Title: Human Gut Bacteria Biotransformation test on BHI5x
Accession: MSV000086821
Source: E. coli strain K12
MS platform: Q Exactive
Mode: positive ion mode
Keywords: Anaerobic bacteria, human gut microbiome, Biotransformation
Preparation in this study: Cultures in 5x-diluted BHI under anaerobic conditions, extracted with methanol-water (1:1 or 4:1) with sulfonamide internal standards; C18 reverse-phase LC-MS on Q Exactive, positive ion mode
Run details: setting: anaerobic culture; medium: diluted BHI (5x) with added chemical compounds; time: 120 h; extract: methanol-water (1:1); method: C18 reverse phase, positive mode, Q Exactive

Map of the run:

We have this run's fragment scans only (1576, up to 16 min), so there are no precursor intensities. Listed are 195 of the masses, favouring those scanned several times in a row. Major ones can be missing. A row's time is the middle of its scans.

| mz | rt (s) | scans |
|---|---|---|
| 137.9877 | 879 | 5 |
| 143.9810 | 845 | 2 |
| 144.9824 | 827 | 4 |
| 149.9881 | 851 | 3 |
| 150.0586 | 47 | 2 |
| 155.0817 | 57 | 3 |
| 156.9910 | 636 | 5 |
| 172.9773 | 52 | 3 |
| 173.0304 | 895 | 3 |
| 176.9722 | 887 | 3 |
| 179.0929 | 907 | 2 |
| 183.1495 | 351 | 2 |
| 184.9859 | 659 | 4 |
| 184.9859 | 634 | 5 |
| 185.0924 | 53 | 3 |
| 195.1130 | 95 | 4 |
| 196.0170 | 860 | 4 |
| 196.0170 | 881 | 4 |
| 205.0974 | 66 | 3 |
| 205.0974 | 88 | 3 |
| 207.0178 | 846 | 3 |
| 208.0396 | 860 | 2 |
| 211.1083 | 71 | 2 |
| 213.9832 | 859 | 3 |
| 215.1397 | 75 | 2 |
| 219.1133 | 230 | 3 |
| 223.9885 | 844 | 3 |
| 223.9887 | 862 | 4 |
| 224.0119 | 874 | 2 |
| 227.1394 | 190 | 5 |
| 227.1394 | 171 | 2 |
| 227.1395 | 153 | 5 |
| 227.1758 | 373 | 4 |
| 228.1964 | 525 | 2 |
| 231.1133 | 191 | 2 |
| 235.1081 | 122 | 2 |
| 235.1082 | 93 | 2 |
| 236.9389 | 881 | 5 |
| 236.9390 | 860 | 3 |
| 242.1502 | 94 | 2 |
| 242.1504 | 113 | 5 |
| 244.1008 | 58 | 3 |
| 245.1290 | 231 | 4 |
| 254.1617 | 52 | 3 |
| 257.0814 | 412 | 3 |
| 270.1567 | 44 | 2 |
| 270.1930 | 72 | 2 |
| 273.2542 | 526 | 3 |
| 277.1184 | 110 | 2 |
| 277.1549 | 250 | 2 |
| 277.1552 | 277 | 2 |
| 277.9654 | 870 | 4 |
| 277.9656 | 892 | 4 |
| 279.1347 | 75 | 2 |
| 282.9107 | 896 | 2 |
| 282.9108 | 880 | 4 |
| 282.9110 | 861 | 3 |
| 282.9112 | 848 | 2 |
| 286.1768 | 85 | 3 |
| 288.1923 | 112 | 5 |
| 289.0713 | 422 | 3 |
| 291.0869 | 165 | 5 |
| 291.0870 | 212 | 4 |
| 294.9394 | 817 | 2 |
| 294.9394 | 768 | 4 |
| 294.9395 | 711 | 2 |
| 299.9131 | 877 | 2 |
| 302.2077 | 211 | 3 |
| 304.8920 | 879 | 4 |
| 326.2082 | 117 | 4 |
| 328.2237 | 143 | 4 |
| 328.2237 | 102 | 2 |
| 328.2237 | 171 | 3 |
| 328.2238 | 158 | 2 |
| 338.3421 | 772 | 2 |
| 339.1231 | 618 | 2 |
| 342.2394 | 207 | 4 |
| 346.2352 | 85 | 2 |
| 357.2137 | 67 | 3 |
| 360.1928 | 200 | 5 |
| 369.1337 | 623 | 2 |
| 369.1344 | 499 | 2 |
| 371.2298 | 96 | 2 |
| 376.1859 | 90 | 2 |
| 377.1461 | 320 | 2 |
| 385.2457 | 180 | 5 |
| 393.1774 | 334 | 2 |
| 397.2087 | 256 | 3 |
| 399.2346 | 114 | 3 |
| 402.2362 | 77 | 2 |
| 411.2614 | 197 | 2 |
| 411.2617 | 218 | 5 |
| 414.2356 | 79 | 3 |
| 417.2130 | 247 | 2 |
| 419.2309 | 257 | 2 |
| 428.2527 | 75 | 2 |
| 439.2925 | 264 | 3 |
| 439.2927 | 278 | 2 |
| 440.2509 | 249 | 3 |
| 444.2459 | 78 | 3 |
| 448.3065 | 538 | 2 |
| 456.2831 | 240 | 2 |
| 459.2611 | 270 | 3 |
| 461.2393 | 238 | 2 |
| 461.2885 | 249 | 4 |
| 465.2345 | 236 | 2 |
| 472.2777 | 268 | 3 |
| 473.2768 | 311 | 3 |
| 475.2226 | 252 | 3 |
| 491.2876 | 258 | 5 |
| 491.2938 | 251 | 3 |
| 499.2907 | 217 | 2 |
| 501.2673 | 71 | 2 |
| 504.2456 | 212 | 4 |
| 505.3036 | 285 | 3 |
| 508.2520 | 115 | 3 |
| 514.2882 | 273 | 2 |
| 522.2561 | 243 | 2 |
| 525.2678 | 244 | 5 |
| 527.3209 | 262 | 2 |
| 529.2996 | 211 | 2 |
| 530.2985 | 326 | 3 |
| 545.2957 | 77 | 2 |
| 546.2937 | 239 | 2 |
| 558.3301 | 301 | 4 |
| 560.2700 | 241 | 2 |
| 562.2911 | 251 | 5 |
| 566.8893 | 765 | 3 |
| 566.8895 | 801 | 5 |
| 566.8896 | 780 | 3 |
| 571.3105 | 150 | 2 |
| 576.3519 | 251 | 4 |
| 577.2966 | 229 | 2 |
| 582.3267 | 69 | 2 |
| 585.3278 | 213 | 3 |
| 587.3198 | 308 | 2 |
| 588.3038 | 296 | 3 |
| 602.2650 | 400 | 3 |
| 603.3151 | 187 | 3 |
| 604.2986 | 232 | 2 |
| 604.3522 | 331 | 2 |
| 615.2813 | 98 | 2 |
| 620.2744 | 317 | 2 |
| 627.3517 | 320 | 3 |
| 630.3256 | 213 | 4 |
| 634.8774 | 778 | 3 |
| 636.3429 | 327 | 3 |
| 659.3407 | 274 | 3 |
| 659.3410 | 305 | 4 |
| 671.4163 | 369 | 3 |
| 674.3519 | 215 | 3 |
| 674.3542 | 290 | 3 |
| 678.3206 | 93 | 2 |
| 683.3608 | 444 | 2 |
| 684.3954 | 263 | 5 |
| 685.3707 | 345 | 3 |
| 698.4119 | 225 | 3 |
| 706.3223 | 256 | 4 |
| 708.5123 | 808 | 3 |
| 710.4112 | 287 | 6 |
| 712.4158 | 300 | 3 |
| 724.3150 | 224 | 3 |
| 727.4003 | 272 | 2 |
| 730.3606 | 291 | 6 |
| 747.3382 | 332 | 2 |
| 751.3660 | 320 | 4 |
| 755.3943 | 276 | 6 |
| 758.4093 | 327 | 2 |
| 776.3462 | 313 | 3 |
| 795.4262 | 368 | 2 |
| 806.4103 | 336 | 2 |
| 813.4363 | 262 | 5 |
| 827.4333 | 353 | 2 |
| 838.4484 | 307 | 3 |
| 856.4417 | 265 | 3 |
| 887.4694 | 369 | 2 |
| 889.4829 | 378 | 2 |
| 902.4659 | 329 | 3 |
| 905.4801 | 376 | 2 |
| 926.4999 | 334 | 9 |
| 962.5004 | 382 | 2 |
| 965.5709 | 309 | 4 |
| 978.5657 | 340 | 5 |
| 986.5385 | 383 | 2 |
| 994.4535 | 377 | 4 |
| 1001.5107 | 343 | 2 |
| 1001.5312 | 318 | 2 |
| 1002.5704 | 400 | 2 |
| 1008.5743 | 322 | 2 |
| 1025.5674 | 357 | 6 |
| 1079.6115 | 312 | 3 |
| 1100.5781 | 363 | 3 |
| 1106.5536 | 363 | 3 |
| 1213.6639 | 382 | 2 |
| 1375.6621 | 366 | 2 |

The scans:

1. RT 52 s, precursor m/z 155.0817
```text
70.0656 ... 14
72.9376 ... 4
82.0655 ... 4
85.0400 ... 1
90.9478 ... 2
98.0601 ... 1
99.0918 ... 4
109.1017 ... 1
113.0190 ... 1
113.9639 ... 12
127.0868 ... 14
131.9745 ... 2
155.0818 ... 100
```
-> [M+H]+ of C7H10N2O2: Cyclo-prolylglycine, O=C1NCC(=O)N2CCCC12, or an isomer much like it. Estimated probability 0.90. Class: Carboxylic acids and derivatives.
Assigned peaks: 70.0656: C4H8N+ loss of C3H3NO2; 82.0655: C5H8N+ loss of C2H3NO2; 85.0400: C3H5N2O+ loss of C4H6O; 98.0601: C5H8NO+ loss of C2H3NO; 99.0918: C5H11N2+ loss of C2O2; 127.0868: C6H11N2O+ loss of CO; 155.0818: C7H11N2O2+ (precursor)

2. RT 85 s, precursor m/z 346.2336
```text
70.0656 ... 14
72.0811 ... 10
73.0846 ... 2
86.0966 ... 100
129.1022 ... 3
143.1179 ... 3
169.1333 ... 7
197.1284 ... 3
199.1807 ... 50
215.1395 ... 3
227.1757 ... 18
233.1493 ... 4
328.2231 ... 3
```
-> [M+H]+ of C16H31N3O5; a weak lead is Leu-Leu-Thr, CC(C)CC(N)C(=O)NC(CC(C)C)C(=O)NC(C(=O)O)C(C)O or something close to it. Estimated probability 0.50. Class: Polypeptides.
Assigned peaks: 70.0656: C4H8N+; 72.0811: C4H10N+; 86.0966: C5H12N+; 169.1333: C9H17N2O+ loss of C7H15NO4; 199.1807: C11H23N2O+ loss of C5H9NO4; 227.1757: C12H23N2O2+ loss of C4H9NO3; 233.1493: C10H21N2O4+ loss of C6H11NO

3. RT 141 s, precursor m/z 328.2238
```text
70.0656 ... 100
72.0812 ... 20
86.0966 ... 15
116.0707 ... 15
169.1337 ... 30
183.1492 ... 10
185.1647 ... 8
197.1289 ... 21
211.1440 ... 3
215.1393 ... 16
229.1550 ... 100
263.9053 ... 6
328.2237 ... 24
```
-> [M+H]+ of C16H29N3O4; a weak lead is Diprotin B, CC(C)CC(NC(=O)C1CCCN1C(=O)C(N)C(C)C)C(=O)O or something close to it. Estimated probability 0.52. Class: Carboxylic acids and derivatives.
Assigned peaks: 70.0656: C4H8N+; 72.0812: C4H10N+; 86.0966: C5H12N+; 116.0707: C5H10NO2+; 169.1337: C9H17N2O+ loss of C7H13NO3; 183.1492: C10H19N2O+ loss of C6H11NO3; 185.1647: C10H21N2O+ loss of C6H9NO3; 197.1289: C10H17N2O2+ loss of C6H13NO2; 215.1393: C10H19N2O3+ loss of C6H11NO; 229.1550: C11H21N2O3+ loss of C5H9NO; 328.2237: C16H30N3O4+ (precursor)
Candidates for C16H29N3O4 [M+H]+, with the chance of each: Diprotin B, CC(C)CC(NC(=O)C1CCCN1C(=O)C(N)C(C)C)C(=O)O, p=0.30; CCC(C)C(NC(=O)C1CCCN1C(=O)C(N)C(C)C)C(=O)O, p=0.11; other, p=0.59

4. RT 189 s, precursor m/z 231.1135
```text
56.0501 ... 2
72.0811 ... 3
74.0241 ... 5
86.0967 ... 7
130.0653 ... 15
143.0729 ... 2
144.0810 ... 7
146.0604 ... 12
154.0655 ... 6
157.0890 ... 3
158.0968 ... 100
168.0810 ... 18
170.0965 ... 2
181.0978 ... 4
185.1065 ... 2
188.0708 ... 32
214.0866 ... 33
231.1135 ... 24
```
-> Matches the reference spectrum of Tetrahydroharman-3-carboxylic acid. Formula C13H14N2O2, ion [M+H]+, structure CC1NC(C(=O)O)Cc2c1[nH]c1ccccc21. Compound class: Harmala alkaloids.
Assigned peaks: 56.0501: C3H6N+ loss of C10H9NO2; 74.0241: C2H4NO2+ loss of C11H11N; 130.0653: C9H8N+ indolylmethyl (quinolinium); 144.0810: C10H10N+ loss of C3H5NO2; 146.0604: C9H8NO+ loss of C4H7NO; 154.0655: C11H8N+ loss of C2H7NO2; 158.0968: C11H12N+ loss of C2H3NO2; 168.0810: C12H10N+ loss of CH5NO2; 170.0965: C12H12N+ loss of CH3NO2; 188.0708: C11H10NO2+ loss of C2H5N; 214.0866: C13H12NO2+ loss of NH3; 231.1135: C13H15N2O2+ (precursor)

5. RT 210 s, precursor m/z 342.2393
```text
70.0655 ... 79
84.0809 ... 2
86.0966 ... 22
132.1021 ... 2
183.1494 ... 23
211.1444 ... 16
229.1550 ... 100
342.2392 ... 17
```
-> [M+H]+ of diprotin A (C17H31N3O4); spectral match. CCC(C)C(NC(=O)C1CCCN1C(=O)C(N)C(C)CC)C(=O)O Stereochemistry is not determined. (Organic acids and derivatives / Carboxylic acids and derivatives).
Assigned peaks: 70.0655: C4H8N+; 86.0966: C5H12N+; 132.1021: C6H14NO2+; 183.1494: C10H19N2O+ loss of C7H13NO3; 211.1444: C11H19N2O2+ loss of C6H13NO2; 229.1550: C11H21N2O3+ loss of C6H11NO; 342.2392: C17H32N3O4+ (precursor)

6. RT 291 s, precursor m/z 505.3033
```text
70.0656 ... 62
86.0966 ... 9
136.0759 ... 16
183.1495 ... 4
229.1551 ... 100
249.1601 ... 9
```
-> [M+H]+ of C26H40N4O6; a weak lead is CCC(C)C(NC(=O)C1CCCN1C(=O)C(NC(=O)C(N)Cc1ccc(O)cc1)C(C)CC)C(=O)O or something close to it. Estimated probability 0.53.
Assigned peaks: 70.0656: C4H8N+; 86.0966: C5H12N+; 136.0759: C8H10NO+; 229.1551: C11H21N2O3+; 249.1601: C14H21N2O2+

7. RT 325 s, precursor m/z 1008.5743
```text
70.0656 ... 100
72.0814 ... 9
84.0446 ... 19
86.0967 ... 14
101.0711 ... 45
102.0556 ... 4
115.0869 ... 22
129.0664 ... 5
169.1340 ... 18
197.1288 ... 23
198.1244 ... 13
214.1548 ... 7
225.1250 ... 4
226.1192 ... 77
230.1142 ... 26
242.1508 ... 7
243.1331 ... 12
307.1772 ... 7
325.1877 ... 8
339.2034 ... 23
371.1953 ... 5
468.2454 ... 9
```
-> [M+H]+ of C46H77N11O14; a weak lead is CCC(C)C(NC(=O)C(CCC(=O)O)NC(=O)C(CC(C)C)NC(=O)C(CCC(N)=O)NC(=O)C1CCCN1C(=O)C(N)C(C)C)C(=O)NC(C(=O)N1CCCC1C(=O)NC(CC(N)=O)C(=O)O)C(C)C or something close to it. Estimated probability 0.51.
Assigned peaks: 70.0656: C4H8N+; 72.0814: C4H10N+; 84.0446: C4H6NO+; 86.0967: C5H12N+; 101.0711: C4H9N2O+; 102.0556: C4H8NO2+; 115.0869: C5H11N2O+; 129.0664: C5H9N2O2+; 169.1340: C9H17N2O+; 197.1288: C10H17N2O2+; 198.1244: C9H16N3O2+; 214.1548: C10H20N3O2+; 226.1192: C10H16N3O3+; 230.1142: C9H16N3O4+; 242.1508: C11H20N3O3+; 243.1331: C9H17N5O3+•; 307.1772: C15H23N4O3+; 371.1953: C17H23N8O2+
Candidates for C46H77N11O14 [M+H]+, with the chance of each: CCC(C)C(NC(=O)C(CCC(=O)O)NC(=O)C(CC(C)C)NC(=O)C(CCC(N)=O)NC(=O)C1CCCN1C(=O)C(N)C(C)C)C(=O)NC(C(=O)N1CCCC1C(=O)NC(CC(N)=O)C(=O)O)C(C)C, p=0.24; other, p=0.76

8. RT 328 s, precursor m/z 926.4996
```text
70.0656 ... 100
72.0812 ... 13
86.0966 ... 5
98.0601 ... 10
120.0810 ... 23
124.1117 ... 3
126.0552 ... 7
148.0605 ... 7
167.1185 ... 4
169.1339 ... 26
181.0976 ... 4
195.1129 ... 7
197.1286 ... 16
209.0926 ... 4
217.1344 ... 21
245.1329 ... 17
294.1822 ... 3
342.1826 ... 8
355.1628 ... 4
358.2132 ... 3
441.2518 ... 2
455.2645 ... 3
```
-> [M+H]+ of C45H67N9O12; a weak lead is CCC(C)C(NC(=O)C(Cc1ccccc1)NC(=O)C1CCCN1C(=O)C1CCCN1C(=O)C(N)C(C)C)C(=O)NC(CCC(N)=O)C(=O)N1CCCC1C(=O)NC(CCC(=O)O)C(=O)O or something close to it. Estimated probability 0.52.
Assigned peaks: 70.0656: C4H8N+; 72.0812: C4H10N+; 86.0966: C5H12N+; 98.0601: C5H8NO+; 120.0810: C8H10N+; 126.0552: C6H8NO2+; 148.0605: C5H10NO4+; 167.1185: C9H15N2O+; 169.1339: C9H17N2O+; 181.0976: C9H13N2O2+; 195.1129: C10H15N2O2+; 197.1286: C10H17N2O2+; 209.0926: C10H13N2O3+; 217.1344: C13H17N2O+; 342.1826: C19H24N3O3+
Candidates for C45H67N9O12 [M+H]+, with the chance of each: CCC(C)C(NC(=O)C(Cc1ccccc1)NC(=O)C1CCCN1C(=O)C1CCCN1C(=O)C(N)C(C)C)C(=O)NC(CCC(N)=O)C(=O)N1CCCC1C(=O)NC(CCC(=O)O)C(=O)O, p=0.15; CC(C)CC(NC(=O)C(Cc1ccccc1)NC(=O)C1CCCN1C(=O)C1CCCN1C(=O)C(N)C(C)C)C(=O)NC(CCC(N)=O)C(=O)N1CCCC1C(=O)NC(CCC(=O)O)C(=O)O (in silico), p=0.04; other, p=0.81

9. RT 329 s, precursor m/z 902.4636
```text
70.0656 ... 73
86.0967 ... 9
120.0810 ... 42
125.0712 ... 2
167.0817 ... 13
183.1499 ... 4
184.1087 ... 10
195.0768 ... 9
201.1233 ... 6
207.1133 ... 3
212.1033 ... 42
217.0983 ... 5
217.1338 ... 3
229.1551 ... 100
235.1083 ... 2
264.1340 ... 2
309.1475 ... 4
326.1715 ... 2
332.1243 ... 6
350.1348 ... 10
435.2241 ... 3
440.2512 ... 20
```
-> [M+H]+ of C42H63N9O13; a weak lead is CCC(C)C(NC(=O)C1CCCN1C(=O)C(CC(N)=O)NC(=O)C1CCCN1C(=O)C(NC(=O)C(CC(=O)O)NC(=O)C(CO)NC(=O)C(N)Cc1ccccc1)C(C)CC)C(=O)O or something close to it. Estimated probability 0.51. Class: Peptidomimetics.
Assigned peaks: 70.0656: C4H8N+; 86.0967: C5H12N+; 120.0810: C8H10N+; 167.0817: C8H11N2O2+; 184.1087: C8H14N3O2+; 195.0768: C9H11N2O3+; 201.1233: C9H17N2O3+; 212.1033: C9H14N3O3+; 217.0983: C12H13N2O2+; 229.1551: C11H21N2O3+; 332.1243: C16H18N3O5+; 350.1348: C16H20N3O6+
Candidates for C42H63N9O13 [M+H]+, with the chance of each: CCC(C)C(NC(=O)C1CCCN1C(=O)C(CC(N)=O)NC(=O)C1CCCN1C(=O)C(NC(=O)C(CC(=O)O)NC(=O)C(CO)NC(=O)C(N)Cc1ccccc1)C(C)CC)C(=O)O, p=0.28; CCC(C)C(NC(=O)C(CC(=O)O)NC(=O)C(CO)NC(=O)C(N)Cc1ccccc1)C(=O)N1CCCC1C(=O)NC(CC(N)=O)C(=O)N1CCCC1C(=O)NC(CC(C)C)C(=O)O (in silico), p=0.03; other, p=0.69

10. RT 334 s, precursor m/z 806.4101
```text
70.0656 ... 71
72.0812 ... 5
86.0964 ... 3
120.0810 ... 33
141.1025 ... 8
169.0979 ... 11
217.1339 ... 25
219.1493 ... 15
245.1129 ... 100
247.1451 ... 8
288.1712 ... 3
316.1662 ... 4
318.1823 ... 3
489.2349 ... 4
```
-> Likely CC(NC(=O)C(NC(=O)C(N)Cc1ccccc1)C(C)C)C(=O)N1CCCC1C(=O)NC(Cc1ccccc1)C(=O)N1CCCC1C(=O)NC(CCC(=O)O)C(=O)O or a close isomer (C41H55N7O10, [M+H]+). Estimated probability 0.74. Class: Carboxylic acids and derivatives.
Assigned peaks: 70.0656: C4H8N+; 72.0812: C4H10N+; 120.0810: C8H10N+; 141.1025: C7H13N2O+; 169.0979: C8H13N2O2+; 217.1339: C13H17N2O+; 219.1493: C13H19N2O+; 245.1129: C10H17N2O5+; 247.1451: C14H19N2O2+; 489.2349: C24H33N4O7+

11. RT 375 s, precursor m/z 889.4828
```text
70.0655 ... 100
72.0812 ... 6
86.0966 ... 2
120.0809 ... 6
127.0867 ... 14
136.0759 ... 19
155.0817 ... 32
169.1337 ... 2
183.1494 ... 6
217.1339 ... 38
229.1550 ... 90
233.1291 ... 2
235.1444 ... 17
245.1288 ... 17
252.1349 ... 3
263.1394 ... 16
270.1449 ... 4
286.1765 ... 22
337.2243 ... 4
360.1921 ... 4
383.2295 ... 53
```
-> [M+H]+ of C46H64N8O10; a weak lead is CCC(C)C(NC(=O)C1CCCN1C(=O)CNC(=O)C1CCCN1C(=O)C(Cc1ccccc1)NC(=O)C1CCCN1C(=O)C(Cc1ccc(O)cc1)NC(=O)C(N)C(C)C)C(=O)O or something close to it. Estimated probability 0.52. Class: Carboxylic acids and derivatives.
Assigned peaks: 70.0655: C4H8N+; 72.0812: C4H10N+; 120.0809: C8H10N+; 127.0867: C6H11N2O+; 136.0759: C8H10NO+; 155.0817: C7H11N2O2+; 183.1494: C10H19N2O+; 217.1339: C13H17N2O+; 229.1550: C11H21N2O3+; 235.1444: C13H19N2O2+; 245.1288: C14H17N2O2+; 263.1394: C14H19N2O3+; 286.1765: C13H24N3O4+
Candidates for C46H64N8O10 [M+H]+, with the chance of each: CCC(C)C(NC(=O)C1CCCN1C(=O)CNC(=O)C1CCCN1C(=O)C(Cc1ccccc1)NC(=O)C1CCCN1C(=O)C(Cc1ccc(O)cc1)NC(=O)C(N)C(C)C)C(=O)O, p=0.23; CCC(C)C(NC(=O)C1CCCN1C(=O)CNC(=O)C1CCCN1C(=O)C(Cc1ccccc1)NC(=O)C1CCCN1C(=O)C(NC(=O)C(N)Cc1ccc(O)cc1)C(C)C)C(=O)O (in silico), p=0.03; other, p=0.74

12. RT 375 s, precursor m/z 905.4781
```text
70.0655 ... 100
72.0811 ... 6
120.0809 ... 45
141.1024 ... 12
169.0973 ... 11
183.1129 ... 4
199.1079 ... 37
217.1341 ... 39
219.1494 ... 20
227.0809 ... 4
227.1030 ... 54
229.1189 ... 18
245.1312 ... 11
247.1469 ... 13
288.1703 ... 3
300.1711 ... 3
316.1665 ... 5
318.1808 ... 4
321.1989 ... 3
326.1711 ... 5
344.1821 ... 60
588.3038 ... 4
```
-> Likely CC(NC(=O)C(NC(=O)C(N)Cc1ccccc1)C(C)C)C(=O)N1CCCC1C(=O)NC(Cc1ccccc1)C(=O)N1CCCC1C(=O)NC(CCC(=O)O)C(=O)NC(C(=O)O)C(C)C or a close isomer (C46H64N8O11, [M+H]+). Estimated probability 0.74. Class: Carboxylic acids and derivatives.
Assigned peaks: 70.0655: C4H8N+; 72.0811: C4H10N+; 120.0809: C8H10N+; 141.1024: C7H13N2O+; 169.0973: C8H13N2O2+; 183.1129: C9H15N2O2+; 199.1079: C9H15N2O3+; 217.1341: C13H17N2O+; 219.1494: C13H19N2O+; 227.1030: C10H15N2O4+; 229.1189: C10H17N2O4+; 316.1665: C17H22N3O3+; 326.1711: C15H24N3O5+; 344.1821: C15H26N3O6+

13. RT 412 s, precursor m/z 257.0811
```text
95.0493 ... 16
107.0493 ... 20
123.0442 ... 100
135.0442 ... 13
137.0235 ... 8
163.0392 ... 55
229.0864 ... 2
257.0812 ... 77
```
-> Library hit: Dihydrodaidzein; C15H12O4; [M+H]+; O=C1c2ccc(O)cc2OCC1c1ccc(O)cc1. Stereochemistry is not determined. (Phenylpropanoids and polyketides > Isoflavonoids).
Assigned peaks: 95.0493: C6H7O+ loss of C9H6O3; 107.0493: C7H7O+ loss of C8H6O3; 123.0442: C7H7O2+ loss of C8H6O2; 135.0442: C8H7O2+ loss of C7H6O2; 137.0235: C7H5O3+ loss of C8H8O; 163.0392: C9H7O3+ loss of C6H6O; 229.0864: C14H13O3+ loss of CO; 257.0812: C15H13O4+ (precursor)

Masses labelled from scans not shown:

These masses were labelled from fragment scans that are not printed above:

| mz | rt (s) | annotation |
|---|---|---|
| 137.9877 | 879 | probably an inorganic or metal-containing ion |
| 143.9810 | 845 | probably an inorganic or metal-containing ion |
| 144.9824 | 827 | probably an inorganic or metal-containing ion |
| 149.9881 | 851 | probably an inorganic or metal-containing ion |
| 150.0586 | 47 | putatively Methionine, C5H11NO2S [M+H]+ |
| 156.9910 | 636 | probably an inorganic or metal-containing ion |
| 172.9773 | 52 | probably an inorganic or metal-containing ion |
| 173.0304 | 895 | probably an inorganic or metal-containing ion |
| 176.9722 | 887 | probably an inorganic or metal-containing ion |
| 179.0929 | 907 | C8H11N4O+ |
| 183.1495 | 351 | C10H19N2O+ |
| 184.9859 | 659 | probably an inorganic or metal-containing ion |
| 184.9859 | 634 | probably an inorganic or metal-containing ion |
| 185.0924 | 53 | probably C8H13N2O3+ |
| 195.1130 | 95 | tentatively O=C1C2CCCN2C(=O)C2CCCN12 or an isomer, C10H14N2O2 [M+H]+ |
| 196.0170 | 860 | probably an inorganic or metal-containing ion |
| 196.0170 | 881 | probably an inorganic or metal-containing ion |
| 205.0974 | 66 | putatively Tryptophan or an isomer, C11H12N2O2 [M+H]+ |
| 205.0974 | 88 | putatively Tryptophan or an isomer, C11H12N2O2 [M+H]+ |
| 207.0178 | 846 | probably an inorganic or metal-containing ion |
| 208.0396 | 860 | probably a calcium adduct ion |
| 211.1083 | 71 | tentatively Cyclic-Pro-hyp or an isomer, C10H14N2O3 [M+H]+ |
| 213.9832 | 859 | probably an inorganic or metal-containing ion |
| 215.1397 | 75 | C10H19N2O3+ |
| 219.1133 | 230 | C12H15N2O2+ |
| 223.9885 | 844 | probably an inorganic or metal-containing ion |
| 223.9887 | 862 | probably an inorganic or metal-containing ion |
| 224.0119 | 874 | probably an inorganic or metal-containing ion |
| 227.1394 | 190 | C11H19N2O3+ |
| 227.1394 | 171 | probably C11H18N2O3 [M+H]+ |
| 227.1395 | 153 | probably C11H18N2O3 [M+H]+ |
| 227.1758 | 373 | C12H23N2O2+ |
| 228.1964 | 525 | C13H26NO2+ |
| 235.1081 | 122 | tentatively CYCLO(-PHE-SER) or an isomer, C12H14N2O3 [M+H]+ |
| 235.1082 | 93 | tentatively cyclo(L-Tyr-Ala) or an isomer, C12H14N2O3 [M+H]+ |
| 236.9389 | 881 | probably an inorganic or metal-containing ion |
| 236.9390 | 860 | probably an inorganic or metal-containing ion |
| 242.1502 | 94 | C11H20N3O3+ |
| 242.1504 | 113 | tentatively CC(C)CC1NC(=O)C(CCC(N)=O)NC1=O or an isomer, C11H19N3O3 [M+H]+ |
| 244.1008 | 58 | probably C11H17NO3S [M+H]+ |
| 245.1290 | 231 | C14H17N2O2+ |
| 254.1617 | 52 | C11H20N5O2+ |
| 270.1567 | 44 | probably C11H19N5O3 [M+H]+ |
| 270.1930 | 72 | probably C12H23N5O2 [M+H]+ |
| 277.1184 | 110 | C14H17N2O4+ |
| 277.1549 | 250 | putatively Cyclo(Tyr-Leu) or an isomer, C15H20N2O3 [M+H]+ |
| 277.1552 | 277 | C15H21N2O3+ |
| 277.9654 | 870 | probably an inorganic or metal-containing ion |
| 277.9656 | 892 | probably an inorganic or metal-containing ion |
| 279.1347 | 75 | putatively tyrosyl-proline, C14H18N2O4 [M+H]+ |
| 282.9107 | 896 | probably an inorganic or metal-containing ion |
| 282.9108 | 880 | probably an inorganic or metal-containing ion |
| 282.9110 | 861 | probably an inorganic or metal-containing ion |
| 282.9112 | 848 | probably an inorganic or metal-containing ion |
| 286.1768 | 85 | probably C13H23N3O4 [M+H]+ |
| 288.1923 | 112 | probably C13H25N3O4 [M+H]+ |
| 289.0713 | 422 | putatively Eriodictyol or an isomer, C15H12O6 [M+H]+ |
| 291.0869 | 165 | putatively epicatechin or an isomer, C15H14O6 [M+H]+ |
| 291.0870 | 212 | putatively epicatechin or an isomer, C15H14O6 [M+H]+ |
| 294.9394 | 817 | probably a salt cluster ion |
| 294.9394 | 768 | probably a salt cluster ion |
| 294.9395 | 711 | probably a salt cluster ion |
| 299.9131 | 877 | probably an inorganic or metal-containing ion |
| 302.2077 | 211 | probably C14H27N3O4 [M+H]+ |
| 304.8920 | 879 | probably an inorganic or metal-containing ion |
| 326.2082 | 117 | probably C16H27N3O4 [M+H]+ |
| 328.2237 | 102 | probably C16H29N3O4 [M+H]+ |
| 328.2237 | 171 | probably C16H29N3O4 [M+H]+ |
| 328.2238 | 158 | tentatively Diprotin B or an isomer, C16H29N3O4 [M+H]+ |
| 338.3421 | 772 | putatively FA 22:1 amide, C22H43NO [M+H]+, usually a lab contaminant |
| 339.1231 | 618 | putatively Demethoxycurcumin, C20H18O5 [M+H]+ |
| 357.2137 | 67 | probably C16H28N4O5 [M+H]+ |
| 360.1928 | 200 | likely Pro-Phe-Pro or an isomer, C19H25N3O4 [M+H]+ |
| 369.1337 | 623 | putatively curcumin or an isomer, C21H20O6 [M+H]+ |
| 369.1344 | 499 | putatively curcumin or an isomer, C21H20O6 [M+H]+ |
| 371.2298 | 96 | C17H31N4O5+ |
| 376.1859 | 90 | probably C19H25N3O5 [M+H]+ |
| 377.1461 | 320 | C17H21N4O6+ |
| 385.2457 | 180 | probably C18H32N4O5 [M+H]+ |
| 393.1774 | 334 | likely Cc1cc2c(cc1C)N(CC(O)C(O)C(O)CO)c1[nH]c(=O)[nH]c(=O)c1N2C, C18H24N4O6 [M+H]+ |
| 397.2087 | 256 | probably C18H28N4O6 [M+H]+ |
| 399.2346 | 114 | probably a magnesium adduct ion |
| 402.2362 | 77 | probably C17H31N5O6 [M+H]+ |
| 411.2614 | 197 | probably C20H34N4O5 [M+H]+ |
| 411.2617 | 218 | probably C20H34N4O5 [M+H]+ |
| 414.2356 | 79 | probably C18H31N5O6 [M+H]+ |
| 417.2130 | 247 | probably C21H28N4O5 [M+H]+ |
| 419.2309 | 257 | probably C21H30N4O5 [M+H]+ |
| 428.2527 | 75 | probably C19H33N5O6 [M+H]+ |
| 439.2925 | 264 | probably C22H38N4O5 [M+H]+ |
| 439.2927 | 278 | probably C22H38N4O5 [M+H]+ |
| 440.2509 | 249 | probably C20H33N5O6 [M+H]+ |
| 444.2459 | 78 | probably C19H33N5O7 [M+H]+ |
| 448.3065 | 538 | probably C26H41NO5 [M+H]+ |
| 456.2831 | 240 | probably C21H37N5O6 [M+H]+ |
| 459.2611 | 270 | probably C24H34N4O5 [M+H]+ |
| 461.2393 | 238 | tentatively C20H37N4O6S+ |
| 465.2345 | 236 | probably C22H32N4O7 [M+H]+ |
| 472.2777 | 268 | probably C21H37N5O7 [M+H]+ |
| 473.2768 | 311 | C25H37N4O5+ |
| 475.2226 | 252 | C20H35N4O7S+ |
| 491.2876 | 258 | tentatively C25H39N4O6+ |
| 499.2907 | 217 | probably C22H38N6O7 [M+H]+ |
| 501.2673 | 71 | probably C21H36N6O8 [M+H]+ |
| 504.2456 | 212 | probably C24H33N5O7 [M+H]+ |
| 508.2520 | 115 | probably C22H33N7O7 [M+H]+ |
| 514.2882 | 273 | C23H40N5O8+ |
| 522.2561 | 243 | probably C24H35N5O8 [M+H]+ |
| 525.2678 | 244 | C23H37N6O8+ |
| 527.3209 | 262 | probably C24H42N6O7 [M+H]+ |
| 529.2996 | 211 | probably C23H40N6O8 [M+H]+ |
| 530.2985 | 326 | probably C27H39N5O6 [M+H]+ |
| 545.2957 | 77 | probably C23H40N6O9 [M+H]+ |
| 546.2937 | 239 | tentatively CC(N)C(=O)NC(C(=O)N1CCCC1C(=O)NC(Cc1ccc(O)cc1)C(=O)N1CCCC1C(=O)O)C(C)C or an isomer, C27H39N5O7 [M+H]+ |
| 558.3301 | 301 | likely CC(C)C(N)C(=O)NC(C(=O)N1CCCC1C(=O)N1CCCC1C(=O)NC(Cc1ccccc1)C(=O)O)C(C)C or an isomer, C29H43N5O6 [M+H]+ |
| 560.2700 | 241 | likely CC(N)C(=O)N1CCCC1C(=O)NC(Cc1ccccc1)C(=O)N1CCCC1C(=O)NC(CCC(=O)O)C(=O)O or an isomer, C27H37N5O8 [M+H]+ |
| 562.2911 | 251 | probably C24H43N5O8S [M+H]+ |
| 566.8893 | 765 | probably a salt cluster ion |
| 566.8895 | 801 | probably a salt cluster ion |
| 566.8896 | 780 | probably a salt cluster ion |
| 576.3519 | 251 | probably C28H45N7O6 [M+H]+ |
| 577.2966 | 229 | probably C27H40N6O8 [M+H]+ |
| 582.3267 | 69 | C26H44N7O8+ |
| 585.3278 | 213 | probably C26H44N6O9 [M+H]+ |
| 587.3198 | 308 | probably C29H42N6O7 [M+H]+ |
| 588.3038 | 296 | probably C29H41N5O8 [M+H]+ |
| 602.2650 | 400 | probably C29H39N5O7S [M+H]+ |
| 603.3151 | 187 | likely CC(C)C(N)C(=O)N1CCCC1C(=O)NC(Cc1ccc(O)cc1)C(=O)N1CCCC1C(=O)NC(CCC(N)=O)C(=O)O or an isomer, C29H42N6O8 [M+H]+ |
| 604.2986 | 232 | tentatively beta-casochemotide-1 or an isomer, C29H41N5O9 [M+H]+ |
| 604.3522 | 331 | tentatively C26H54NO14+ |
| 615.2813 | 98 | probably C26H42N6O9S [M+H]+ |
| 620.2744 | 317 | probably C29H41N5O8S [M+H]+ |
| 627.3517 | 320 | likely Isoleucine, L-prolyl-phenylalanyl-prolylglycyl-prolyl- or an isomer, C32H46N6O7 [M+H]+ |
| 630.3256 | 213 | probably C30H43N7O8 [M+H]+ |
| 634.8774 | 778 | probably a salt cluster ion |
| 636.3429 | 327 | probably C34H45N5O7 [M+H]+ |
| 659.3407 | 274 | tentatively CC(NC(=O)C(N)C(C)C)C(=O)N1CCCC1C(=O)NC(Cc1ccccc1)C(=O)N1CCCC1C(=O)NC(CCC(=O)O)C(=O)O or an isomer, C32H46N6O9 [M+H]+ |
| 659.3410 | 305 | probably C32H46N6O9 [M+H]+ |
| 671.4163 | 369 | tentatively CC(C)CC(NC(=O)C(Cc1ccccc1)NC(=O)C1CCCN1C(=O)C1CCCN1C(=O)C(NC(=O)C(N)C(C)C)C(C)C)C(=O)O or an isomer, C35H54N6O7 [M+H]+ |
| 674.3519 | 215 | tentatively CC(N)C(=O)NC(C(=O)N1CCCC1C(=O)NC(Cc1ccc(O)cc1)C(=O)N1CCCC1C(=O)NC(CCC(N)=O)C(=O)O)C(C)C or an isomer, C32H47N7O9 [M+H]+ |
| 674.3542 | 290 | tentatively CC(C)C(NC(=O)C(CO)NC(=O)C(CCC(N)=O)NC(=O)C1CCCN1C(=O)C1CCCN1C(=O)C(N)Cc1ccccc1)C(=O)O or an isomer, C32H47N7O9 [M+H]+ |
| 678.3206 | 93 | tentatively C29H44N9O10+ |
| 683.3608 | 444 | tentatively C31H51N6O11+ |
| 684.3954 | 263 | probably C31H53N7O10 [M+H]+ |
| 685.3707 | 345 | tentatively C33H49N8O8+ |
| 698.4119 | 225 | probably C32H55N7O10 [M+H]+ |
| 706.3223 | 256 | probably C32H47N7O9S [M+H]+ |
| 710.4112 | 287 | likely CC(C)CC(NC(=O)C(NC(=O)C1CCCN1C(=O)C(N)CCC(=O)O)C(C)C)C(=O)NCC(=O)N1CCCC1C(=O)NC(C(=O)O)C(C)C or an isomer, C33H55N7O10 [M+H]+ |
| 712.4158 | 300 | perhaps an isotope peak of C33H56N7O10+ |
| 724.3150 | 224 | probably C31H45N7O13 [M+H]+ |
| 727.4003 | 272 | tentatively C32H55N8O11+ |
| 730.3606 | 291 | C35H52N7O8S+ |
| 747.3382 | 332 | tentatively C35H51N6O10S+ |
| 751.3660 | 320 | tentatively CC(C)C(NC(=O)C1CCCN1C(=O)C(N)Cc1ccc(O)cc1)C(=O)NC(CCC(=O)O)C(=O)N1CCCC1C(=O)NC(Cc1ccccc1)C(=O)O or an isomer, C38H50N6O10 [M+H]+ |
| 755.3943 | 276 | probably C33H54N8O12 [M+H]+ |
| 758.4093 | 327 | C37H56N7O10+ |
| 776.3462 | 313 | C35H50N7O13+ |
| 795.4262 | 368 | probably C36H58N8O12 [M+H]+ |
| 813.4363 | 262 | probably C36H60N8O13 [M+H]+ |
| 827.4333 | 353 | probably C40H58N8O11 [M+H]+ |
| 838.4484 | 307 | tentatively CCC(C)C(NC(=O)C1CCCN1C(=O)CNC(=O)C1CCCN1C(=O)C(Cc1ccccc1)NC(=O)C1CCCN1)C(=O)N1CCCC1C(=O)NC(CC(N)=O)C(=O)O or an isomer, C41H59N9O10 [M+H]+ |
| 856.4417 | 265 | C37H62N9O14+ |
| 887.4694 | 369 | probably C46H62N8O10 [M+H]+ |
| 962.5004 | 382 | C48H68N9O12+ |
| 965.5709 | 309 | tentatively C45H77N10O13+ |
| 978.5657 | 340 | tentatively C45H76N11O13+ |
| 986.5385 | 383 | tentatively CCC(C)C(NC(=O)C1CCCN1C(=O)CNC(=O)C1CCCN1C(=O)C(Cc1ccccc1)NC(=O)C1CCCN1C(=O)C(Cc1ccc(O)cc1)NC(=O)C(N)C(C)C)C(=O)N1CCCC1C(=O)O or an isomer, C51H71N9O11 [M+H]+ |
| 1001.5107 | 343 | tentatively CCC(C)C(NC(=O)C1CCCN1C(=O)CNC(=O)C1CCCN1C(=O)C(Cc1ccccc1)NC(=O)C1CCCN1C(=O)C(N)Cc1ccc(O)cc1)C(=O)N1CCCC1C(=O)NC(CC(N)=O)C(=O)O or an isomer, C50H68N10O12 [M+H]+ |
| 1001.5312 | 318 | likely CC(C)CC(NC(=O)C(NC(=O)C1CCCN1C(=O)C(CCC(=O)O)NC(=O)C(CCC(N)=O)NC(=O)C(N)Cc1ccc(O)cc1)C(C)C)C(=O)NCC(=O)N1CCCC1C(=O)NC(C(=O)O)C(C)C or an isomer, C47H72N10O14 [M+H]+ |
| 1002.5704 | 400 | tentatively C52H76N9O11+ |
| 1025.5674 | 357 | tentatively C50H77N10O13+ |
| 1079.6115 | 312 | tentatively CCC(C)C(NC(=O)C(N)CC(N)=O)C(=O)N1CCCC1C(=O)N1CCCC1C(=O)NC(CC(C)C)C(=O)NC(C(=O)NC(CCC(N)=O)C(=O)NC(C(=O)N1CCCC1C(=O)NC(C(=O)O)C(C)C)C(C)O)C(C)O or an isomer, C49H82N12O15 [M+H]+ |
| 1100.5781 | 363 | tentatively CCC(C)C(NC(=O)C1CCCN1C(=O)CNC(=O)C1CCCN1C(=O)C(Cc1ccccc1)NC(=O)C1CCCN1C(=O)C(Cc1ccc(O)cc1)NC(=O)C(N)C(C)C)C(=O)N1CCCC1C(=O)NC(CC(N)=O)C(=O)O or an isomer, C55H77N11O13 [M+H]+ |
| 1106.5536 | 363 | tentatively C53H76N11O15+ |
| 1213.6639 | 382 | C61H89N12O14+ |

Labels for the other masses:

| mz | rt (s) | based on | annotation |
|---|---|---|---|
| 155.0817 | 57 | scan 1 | Cyclo-prolylglycine or an isomer, C7H10N2O2 [M+H]+ |
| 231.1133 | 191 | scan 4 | putatively Tetrahydroharman-3-carboxylic acid, C13H14N2O2 [M+H]+ |
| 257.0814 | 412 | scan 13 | putatively Dihydrodaidzein, C15H12O4 [M+H]+ |
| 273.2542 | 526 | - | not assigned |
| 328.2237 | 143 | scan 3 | tentatively Diprotin B or an isomer, C16H29N3O4 [M+H]+ |
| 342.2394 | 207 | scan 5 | putatively diprotin A or an isomer, C17H31N3O4 [M+H]+ |
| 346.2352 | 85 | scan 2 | tentatively Leu-Leu-Thr or an isomer, C16H31N3O5 [M+H]+ |
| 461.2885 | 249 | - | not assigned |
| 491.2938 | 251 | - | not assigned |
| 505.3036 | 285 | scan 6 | tentatively CCC(C)C(NC(=O)C1CCCN1C(=O)C(NC(=O)C(N)Cc1ccc(O)cc1)C(C)CC)C(=O)O or an isomer, C26H40N4O6 [M+H]+ |
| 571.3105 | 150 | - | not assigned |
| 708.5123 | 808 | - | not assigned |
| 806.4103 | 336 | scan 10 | likely CC(NC(=O)C(NC(=O)C(N)Cc1ccccc1)C(C)C)C(=O)N1CCCC1C(=O)NC(Cc1ccccc1)C(=O)N1CCCC1C(=O)NC(CCC(=O)O)C(=O)O or an isomer, C41H55N7O10 [M+H]+ |
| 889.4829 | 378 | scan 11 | tentatively CCC(C)C(NC(=O)C1CCCN1C(=O)CNC(=O)C1CCCN1C(=O)C(Cc1ccccc1)NC(=O)C1CCCN1C(=O)C(Cc1ccc(O)cc1)NC(=O)C(N)C(C)C)C(=O)O or an isomer, C46H64N8O10 [M+H]+ |
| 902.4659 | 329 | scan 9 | tentatively CCC(C)C(NC(=O)C1CCCN1C(=O)C(CC(N)=O)NC(=O)C1CCCN1C(=O)C(NC(=O)C(CC(=O)O)NC(=O)C(CO)NC(=O)C(N)Cc1ccccc1)C(C)CC)C(=O)O or an isomer, C42H63N9O13 [M+H]+ |
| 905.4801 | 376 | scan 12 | likely CC(NC(=O)C(NC(=O)C(N)Cc1ccccc1)C(C)C)C(=O)N1CCCC1C(=O)NC(Cc1ccccc1)C(=O)N1CCCC1C(=O)NC(CCC(=O)O)C(=O)NC(C(=O)O)C(C)C or an isomer, C46H64N8O11 [M+H]+ |
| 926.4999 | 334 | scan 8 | tentatively CCC(C)C(NC(=O)C(Cc1ccccc1)NC(=O)C1CCCN1C(=O)C1CCCN1C(=O)C(N)C(C)C)C(=O)NC(CCC(N)=O)C(=O)N1CCCC1C(=O)NC(CCC(=O)O)C(=O)O or an isomer, C45H67N9O12 [M+H]+ |
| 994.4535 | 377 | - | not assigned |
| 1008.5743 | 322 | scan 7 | tentatively CCC(C)C(NC(=O)C(CCC(=O)O)NC(=O)C(CC(C)C)NC(=O)C(CCC(N)=O)NC(=O)C1CCCN1C(=O)C(N)C(C)C)C(=O)NC(C(=O)N1CCCC1C(=O)NC(CC(N)=O)C(=O)O)C(C)C or an isomer, C46H77N11O14 [M+H]+ |
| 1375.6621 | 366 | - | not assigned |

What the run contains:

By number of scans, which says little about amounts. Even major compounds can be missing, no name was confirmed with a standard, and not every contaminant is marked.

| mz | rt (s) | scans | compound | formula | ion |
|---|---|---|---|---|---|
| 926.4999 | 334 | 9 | tentatively CCC(C)C(NC(=O)C(Cc1ccccc1)NC(=O)C1CCCN1C(=O)C1CCCN1C(=O)C(N)C(C)C)C(=O)NC(CCC(N)=O)C(=O)N1CCCC1C(=O)NC(CCC(=O)O)C(=O)O or an isomer | C45H67N9O12 | [M+H]+ |
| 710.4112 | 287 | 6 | likely CC(C)CC(NC(=O)C(NC(=O)C1CCCN1C(=O)C(N)CCC(=O)O)C(C)C)C(=O)NCC(=O)N1CCCC1C(=O)NC(C(=O)O)C(C)C or an isomer | C33H55N7O10 | [M+H]+ |
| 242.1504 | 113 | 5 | tentatively CC(C)CC1NC(=O)C(CCC(N)=O)NC1=O or an isomer | C11H19N3O3 | [M+H]+ |
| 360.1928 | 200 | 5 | likely Pro-Phe-Pro or an isomer | C19H25N3O4 | [M+H]+ |
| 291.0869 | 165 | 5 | putatively epicatechin or an isomer | C15H14O6 | [M+H]+ |
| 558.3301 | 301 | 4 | likely CC(C)C(N)C(=O)NC(C(=O)N1CCCC1C(=O)N1CCCC1C(=O)NC(Cc1ccccc1)C(=O)O)C(C)C or an isomer | C29H43N5O6 | [M+H]+ |
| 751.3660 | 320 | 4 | tentatively CC(C)C(NC(=O)C1CCCN1C(=O)C(N)Cc1ccc(O)cc1)C(=O)NC(CCC(=O)O)C(=O)N1CCCC1C(=O)NC(Cc1ccccc1)C(=O)O or an isomer | C38H50N6O10 | [M+H]+ |
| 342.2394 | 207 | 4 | putatively diprotin A or an isomer | C17H31N3O4 | [M+H]+ |
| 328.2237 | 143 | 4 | tentatively Diprotin B or an isomer | C16H29N3O4 | [M+H]+ |
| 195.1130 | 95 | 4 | tentatively O=C1C2CCCN2C(=O)C2CCCN12 or an isomer | C10H14N2O2 | [M+H]+ |
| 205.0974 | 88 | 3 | putatively Tryptophan or an isomer | C11H12N2O2 | [M+H]+ |
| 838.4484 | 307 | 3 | tentatively CCC(C)C(NC(=O)C1CCCN1C(=O)CNC(=O)C1CCCN1C(=O)C(Cc1ccccc1)NC(=O)C1CCCN1)C(=O)N1CCCC1C(=O)NC(CC(N)=O)C(=O)O or an isomer | C41H59N9O10 | [M+H]+ |
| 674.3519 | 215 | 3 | tentatively CC(N)C(=O)NC(C(=O)N1CCCC1C(=O)NC(Cc1ccc(O)cc1)C(=O)N1CCCC1C(=O)NC(CCC(N)=O)C(=O)O)C(C)C or an isomer | C32H47N7O9 | [M+H]+ |
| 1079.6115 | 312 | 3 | tentatively CCC(C)C(NC(=O)C(N)CC(N)=O)C(=O)N1CCCC1C(=O)N1CCCC1C(=O)NC(CC(C)C)C(=O)NC(C(=O)NC(CCC(N)=O)C(=O)NC(C(=O)N1CCCC1C(=O)NC(C(=O)O)C(C)C)C(C)O)C(C)O or an isomer | C49H82N12O15 | [M+H]+ |
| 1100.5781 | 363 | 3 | tentatively CCC(C)C(NC(=O)C1CCCN1C(=O)CNC(=O)C1CCCN1C(=O)C(Cc1ccccc1)NC(=O)C1CCCN1C(=O)C(Cc1ccc(O)cc1)NC(=O)C(N)C(C)C)C(=O)N1CCCC1C(=O)NC(CC(N)=O)C(=O)O or an isomer | C55H77N11O13 | [M+H]+ |
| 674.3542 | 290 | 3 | tentatively CC(C)C(NC(=O)C(CO)NC(=O)C(CCC(N)=O)NC(=O)C1CCCN1C(=O)C1CCCN1C(=O)C(N)Cc1ccccc1)C(=O)O or an isomer | C32H47N7O9 | [M+H]+ |
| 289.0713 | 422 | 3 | putatively Eriodictyol or an isomer | C15H12O6 | [M+H]+ |
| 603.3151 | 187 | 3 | likely CC(C)C(N)C(=O)N1CCCC1C(=O)NC(Cc1ccc(O)cc1)C(=O)N1CCCC1C(=O)NC(CCC(N)=O)C(=O)O or an isomer | C29H42N6O8 | [M+H]+ |
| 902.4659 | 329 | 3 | tentatively CCC(C)C(NC(=O)C1CCCN1C(=O)C(CC(N)=O)NC(=O)C1CCCN1C(=O)C(NC(=O)C(CC(=O)O)NC(=O)C(CO)NC(=O)C(N)Cc1ccccc1)C(C)CC)C(=O)O or an isomer | C42H63N9O13 | [M+H]+ |
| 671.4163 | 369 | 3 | tentatively CC(C)CC(NC(=O)C(Cc1ccccc1)NC(=O)C1CCCN1C(=O)C1CCCN1C(=O)C(NC(=O)C(N)C(C)C)C(C)C)C(=O)O or an isomer | C35H54N6O7 | [M+H]+ |
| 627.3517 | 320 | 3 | likely Isoleucine, L-prolyl-phenylalanyl-prolylglycyl-prolyl- or an isomer | C32H46N6O7 | [M+H]+ |
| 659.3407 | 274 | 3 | tentatively CC(NC(=O)C(N)C(C)C)C(=O)N1CCCC1C(=O)NC(Cc1ccccc1)C(=O)N1CCCC1C(=O)NC(CCC(=O)O)C(=O)O or an isomer | C32H46N6O9 | [M+H]+ |
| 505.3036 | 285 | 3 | tentatively CCC(C)C(NC(=O)C1CCCN1C(=O)C(NC(=O)C(N)Cc1ccc(O)cc1)C(C)CC)C(=O)O or an isomer | C26H40N4O6 | [M+H]+ |
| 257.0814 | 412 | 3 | putatively Dihydrodaidzein | C15H12O4 | [M+H]+ |
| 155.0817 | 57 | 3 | Cyclo-prolylglycine or an isomer | C7H10N2O2 | [M+H]+ |
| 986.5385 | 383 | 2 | tentatively CCC(C)C(NC(=O)C1CCCN1C(=O)CNC(=O)C1CCCN1C(=O)C(Cc1ccccc1)NC(=O)C1CCCN1C(=O)C(Cc1ccc(O)cc1)NC(=O)C(N)C(C)C)C(=O)N1CCCC1C(=O)O or an isomer | C51H71N9O11 | [M+H]+ |
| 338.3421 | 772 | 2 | putatively FA 22:1 amide, usually a lab contaminant | C22H43NO | [M+H]+ |
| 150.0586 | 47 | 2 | putatively Methionine | C5H11NO2S | [M+H]+ |
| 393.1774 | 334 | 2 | likely Cc1cc2c(cc1C)N(CC(O)C(O)C(O)CO)c1[nH]c(=O)[nH]c(=O)c1N2C | C18H24N4O6 | [M+H]+ |
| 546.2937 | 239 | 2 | tentatively CC(N)C(=O)NC(C(=O)N1CCCC1C(=O)NC(Cc1ccc(O)cc1)C(=O)N1CCCC1C(=O)O)C(C)C or an isomer | C27H39N5O7 | [M+H]+ |
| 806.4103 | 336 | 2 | likely CC(NC(=O)C(NC(=O)C(N)Cc1ccccc1)C(C)C)C(=O)N1CCCC1C(=O)NC(Cc1ccccc1)C(=O)N1CCCC1C(=O)NC(CCC(=O)O)C(=O)O or an isomer | C41H55N7O10 | [M+H]+ |
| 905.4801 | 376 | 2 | likely CC(NC(=O)C(NC(=O)C(N)Cc1ccccc1)C(C)C)C(=O)N1CCCC1C(=O)NC(Cc1ccccc1)C(=O)N1CCCC1C(=O)NC(CCC(=O)O)C(=O)NC(C(=O)O)C(C)C or an isomer | C46H64N8O11 | [M+H]+ |
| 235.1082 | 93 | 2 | tentatively cyclo(L-Tyr-Ala) or an isomer | C12H14N2O3 | [M+H]+ |
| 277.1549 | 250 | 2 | putatively Cyclo(Tyr-Leu) or an isomer | C15H20N2O3 | [M+H]+ |
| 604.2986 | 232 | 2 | tentatively beta-casochemotide-1 or an isomer | C29H41N5O9 | [M+H]+ |
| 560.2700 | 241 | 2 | likely CC(N)C(=O)N1CCCC1C(=O)NC(Cc1ccccc1)C(=O)N1CCCC1C(=O)NC(CCC(=O)O)C(=O)O or an isomer | C27H37N5O8 | [M+H]+ |
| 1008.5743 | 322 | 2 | tentatively CCC(C)C(NC(=O)C(CCC(=O)O)NC(=O)C(CC(C)C)NC(=O)C(CCC(N)=O)NC(=O)C1CCCN1C(=O)C(N)C(C)C)C(=O)NC(C(=O)N1CCCC1C(=O)NC(CC(N)=O)C(=O)O)C(C)C or an isomer | C46H77N11O14 | [M+H]+ |
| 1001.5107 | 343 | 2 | tentatively CCC(C)C(NC(=O)C1CCCN1C(=O)CNC(=O)C1CCCN1C(=O)C(Cc1ccccc1)NC(=O)C1CCCN1C(=O)C(N)Cc1ccc(O)cc1)C(=O)N1CCCC1C(=O)NC(CC(N)=O)C(=O)O or an isomer | C50H68N10O12 | [M+H]+ |
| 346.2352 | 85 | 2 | tentatively Leu-Leu-Thr or an isomer | C16H31N3O5 | [M+H]+ |
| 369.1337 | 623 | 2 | putatively curcumin or an isomer | C21H20O6 | [M+H]+ |
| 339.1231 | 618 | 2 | putatively Demethoxycurcumin | C20H18O5 | [M+H]+ |
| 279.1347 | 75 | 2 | putatively tyrosyl-proline | C14H18N2O4 | [M+H]+ |
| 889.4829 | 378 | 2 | tentatively CCC(C)C(NC(=O)C1CCCN1C(=O)CNC(=O)C1CCCN1C(=O)C(Cc1ccccc1)NC(=O)C1CCCN1C(=O)C(Cc1ccc(O)cc1)NC(=O)C(N)C(C)C)C(=O)O or an isomer | C46H64N8O10 | [M+H]+ |
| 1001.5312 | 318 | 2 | likely CC(C)CC(NC(=O)C(NC(=O)C1CCCN1C(=O)C(CCC(=O)O)NC(=O)C(CCC(N)=O)NC(=O)C(N)Cc1ccc(O)cc1)C(C)C)C(=O)NCC(=O)N1CCCC1C(=O)NC(C(=O)O)C(C)C or an isomer | C47H72N10O14 | [M+H]+ |
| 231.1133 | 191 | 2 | putatively Tetrahydroharman-3-carboxylic acid | C13H14N2O2 | [M+H]+ |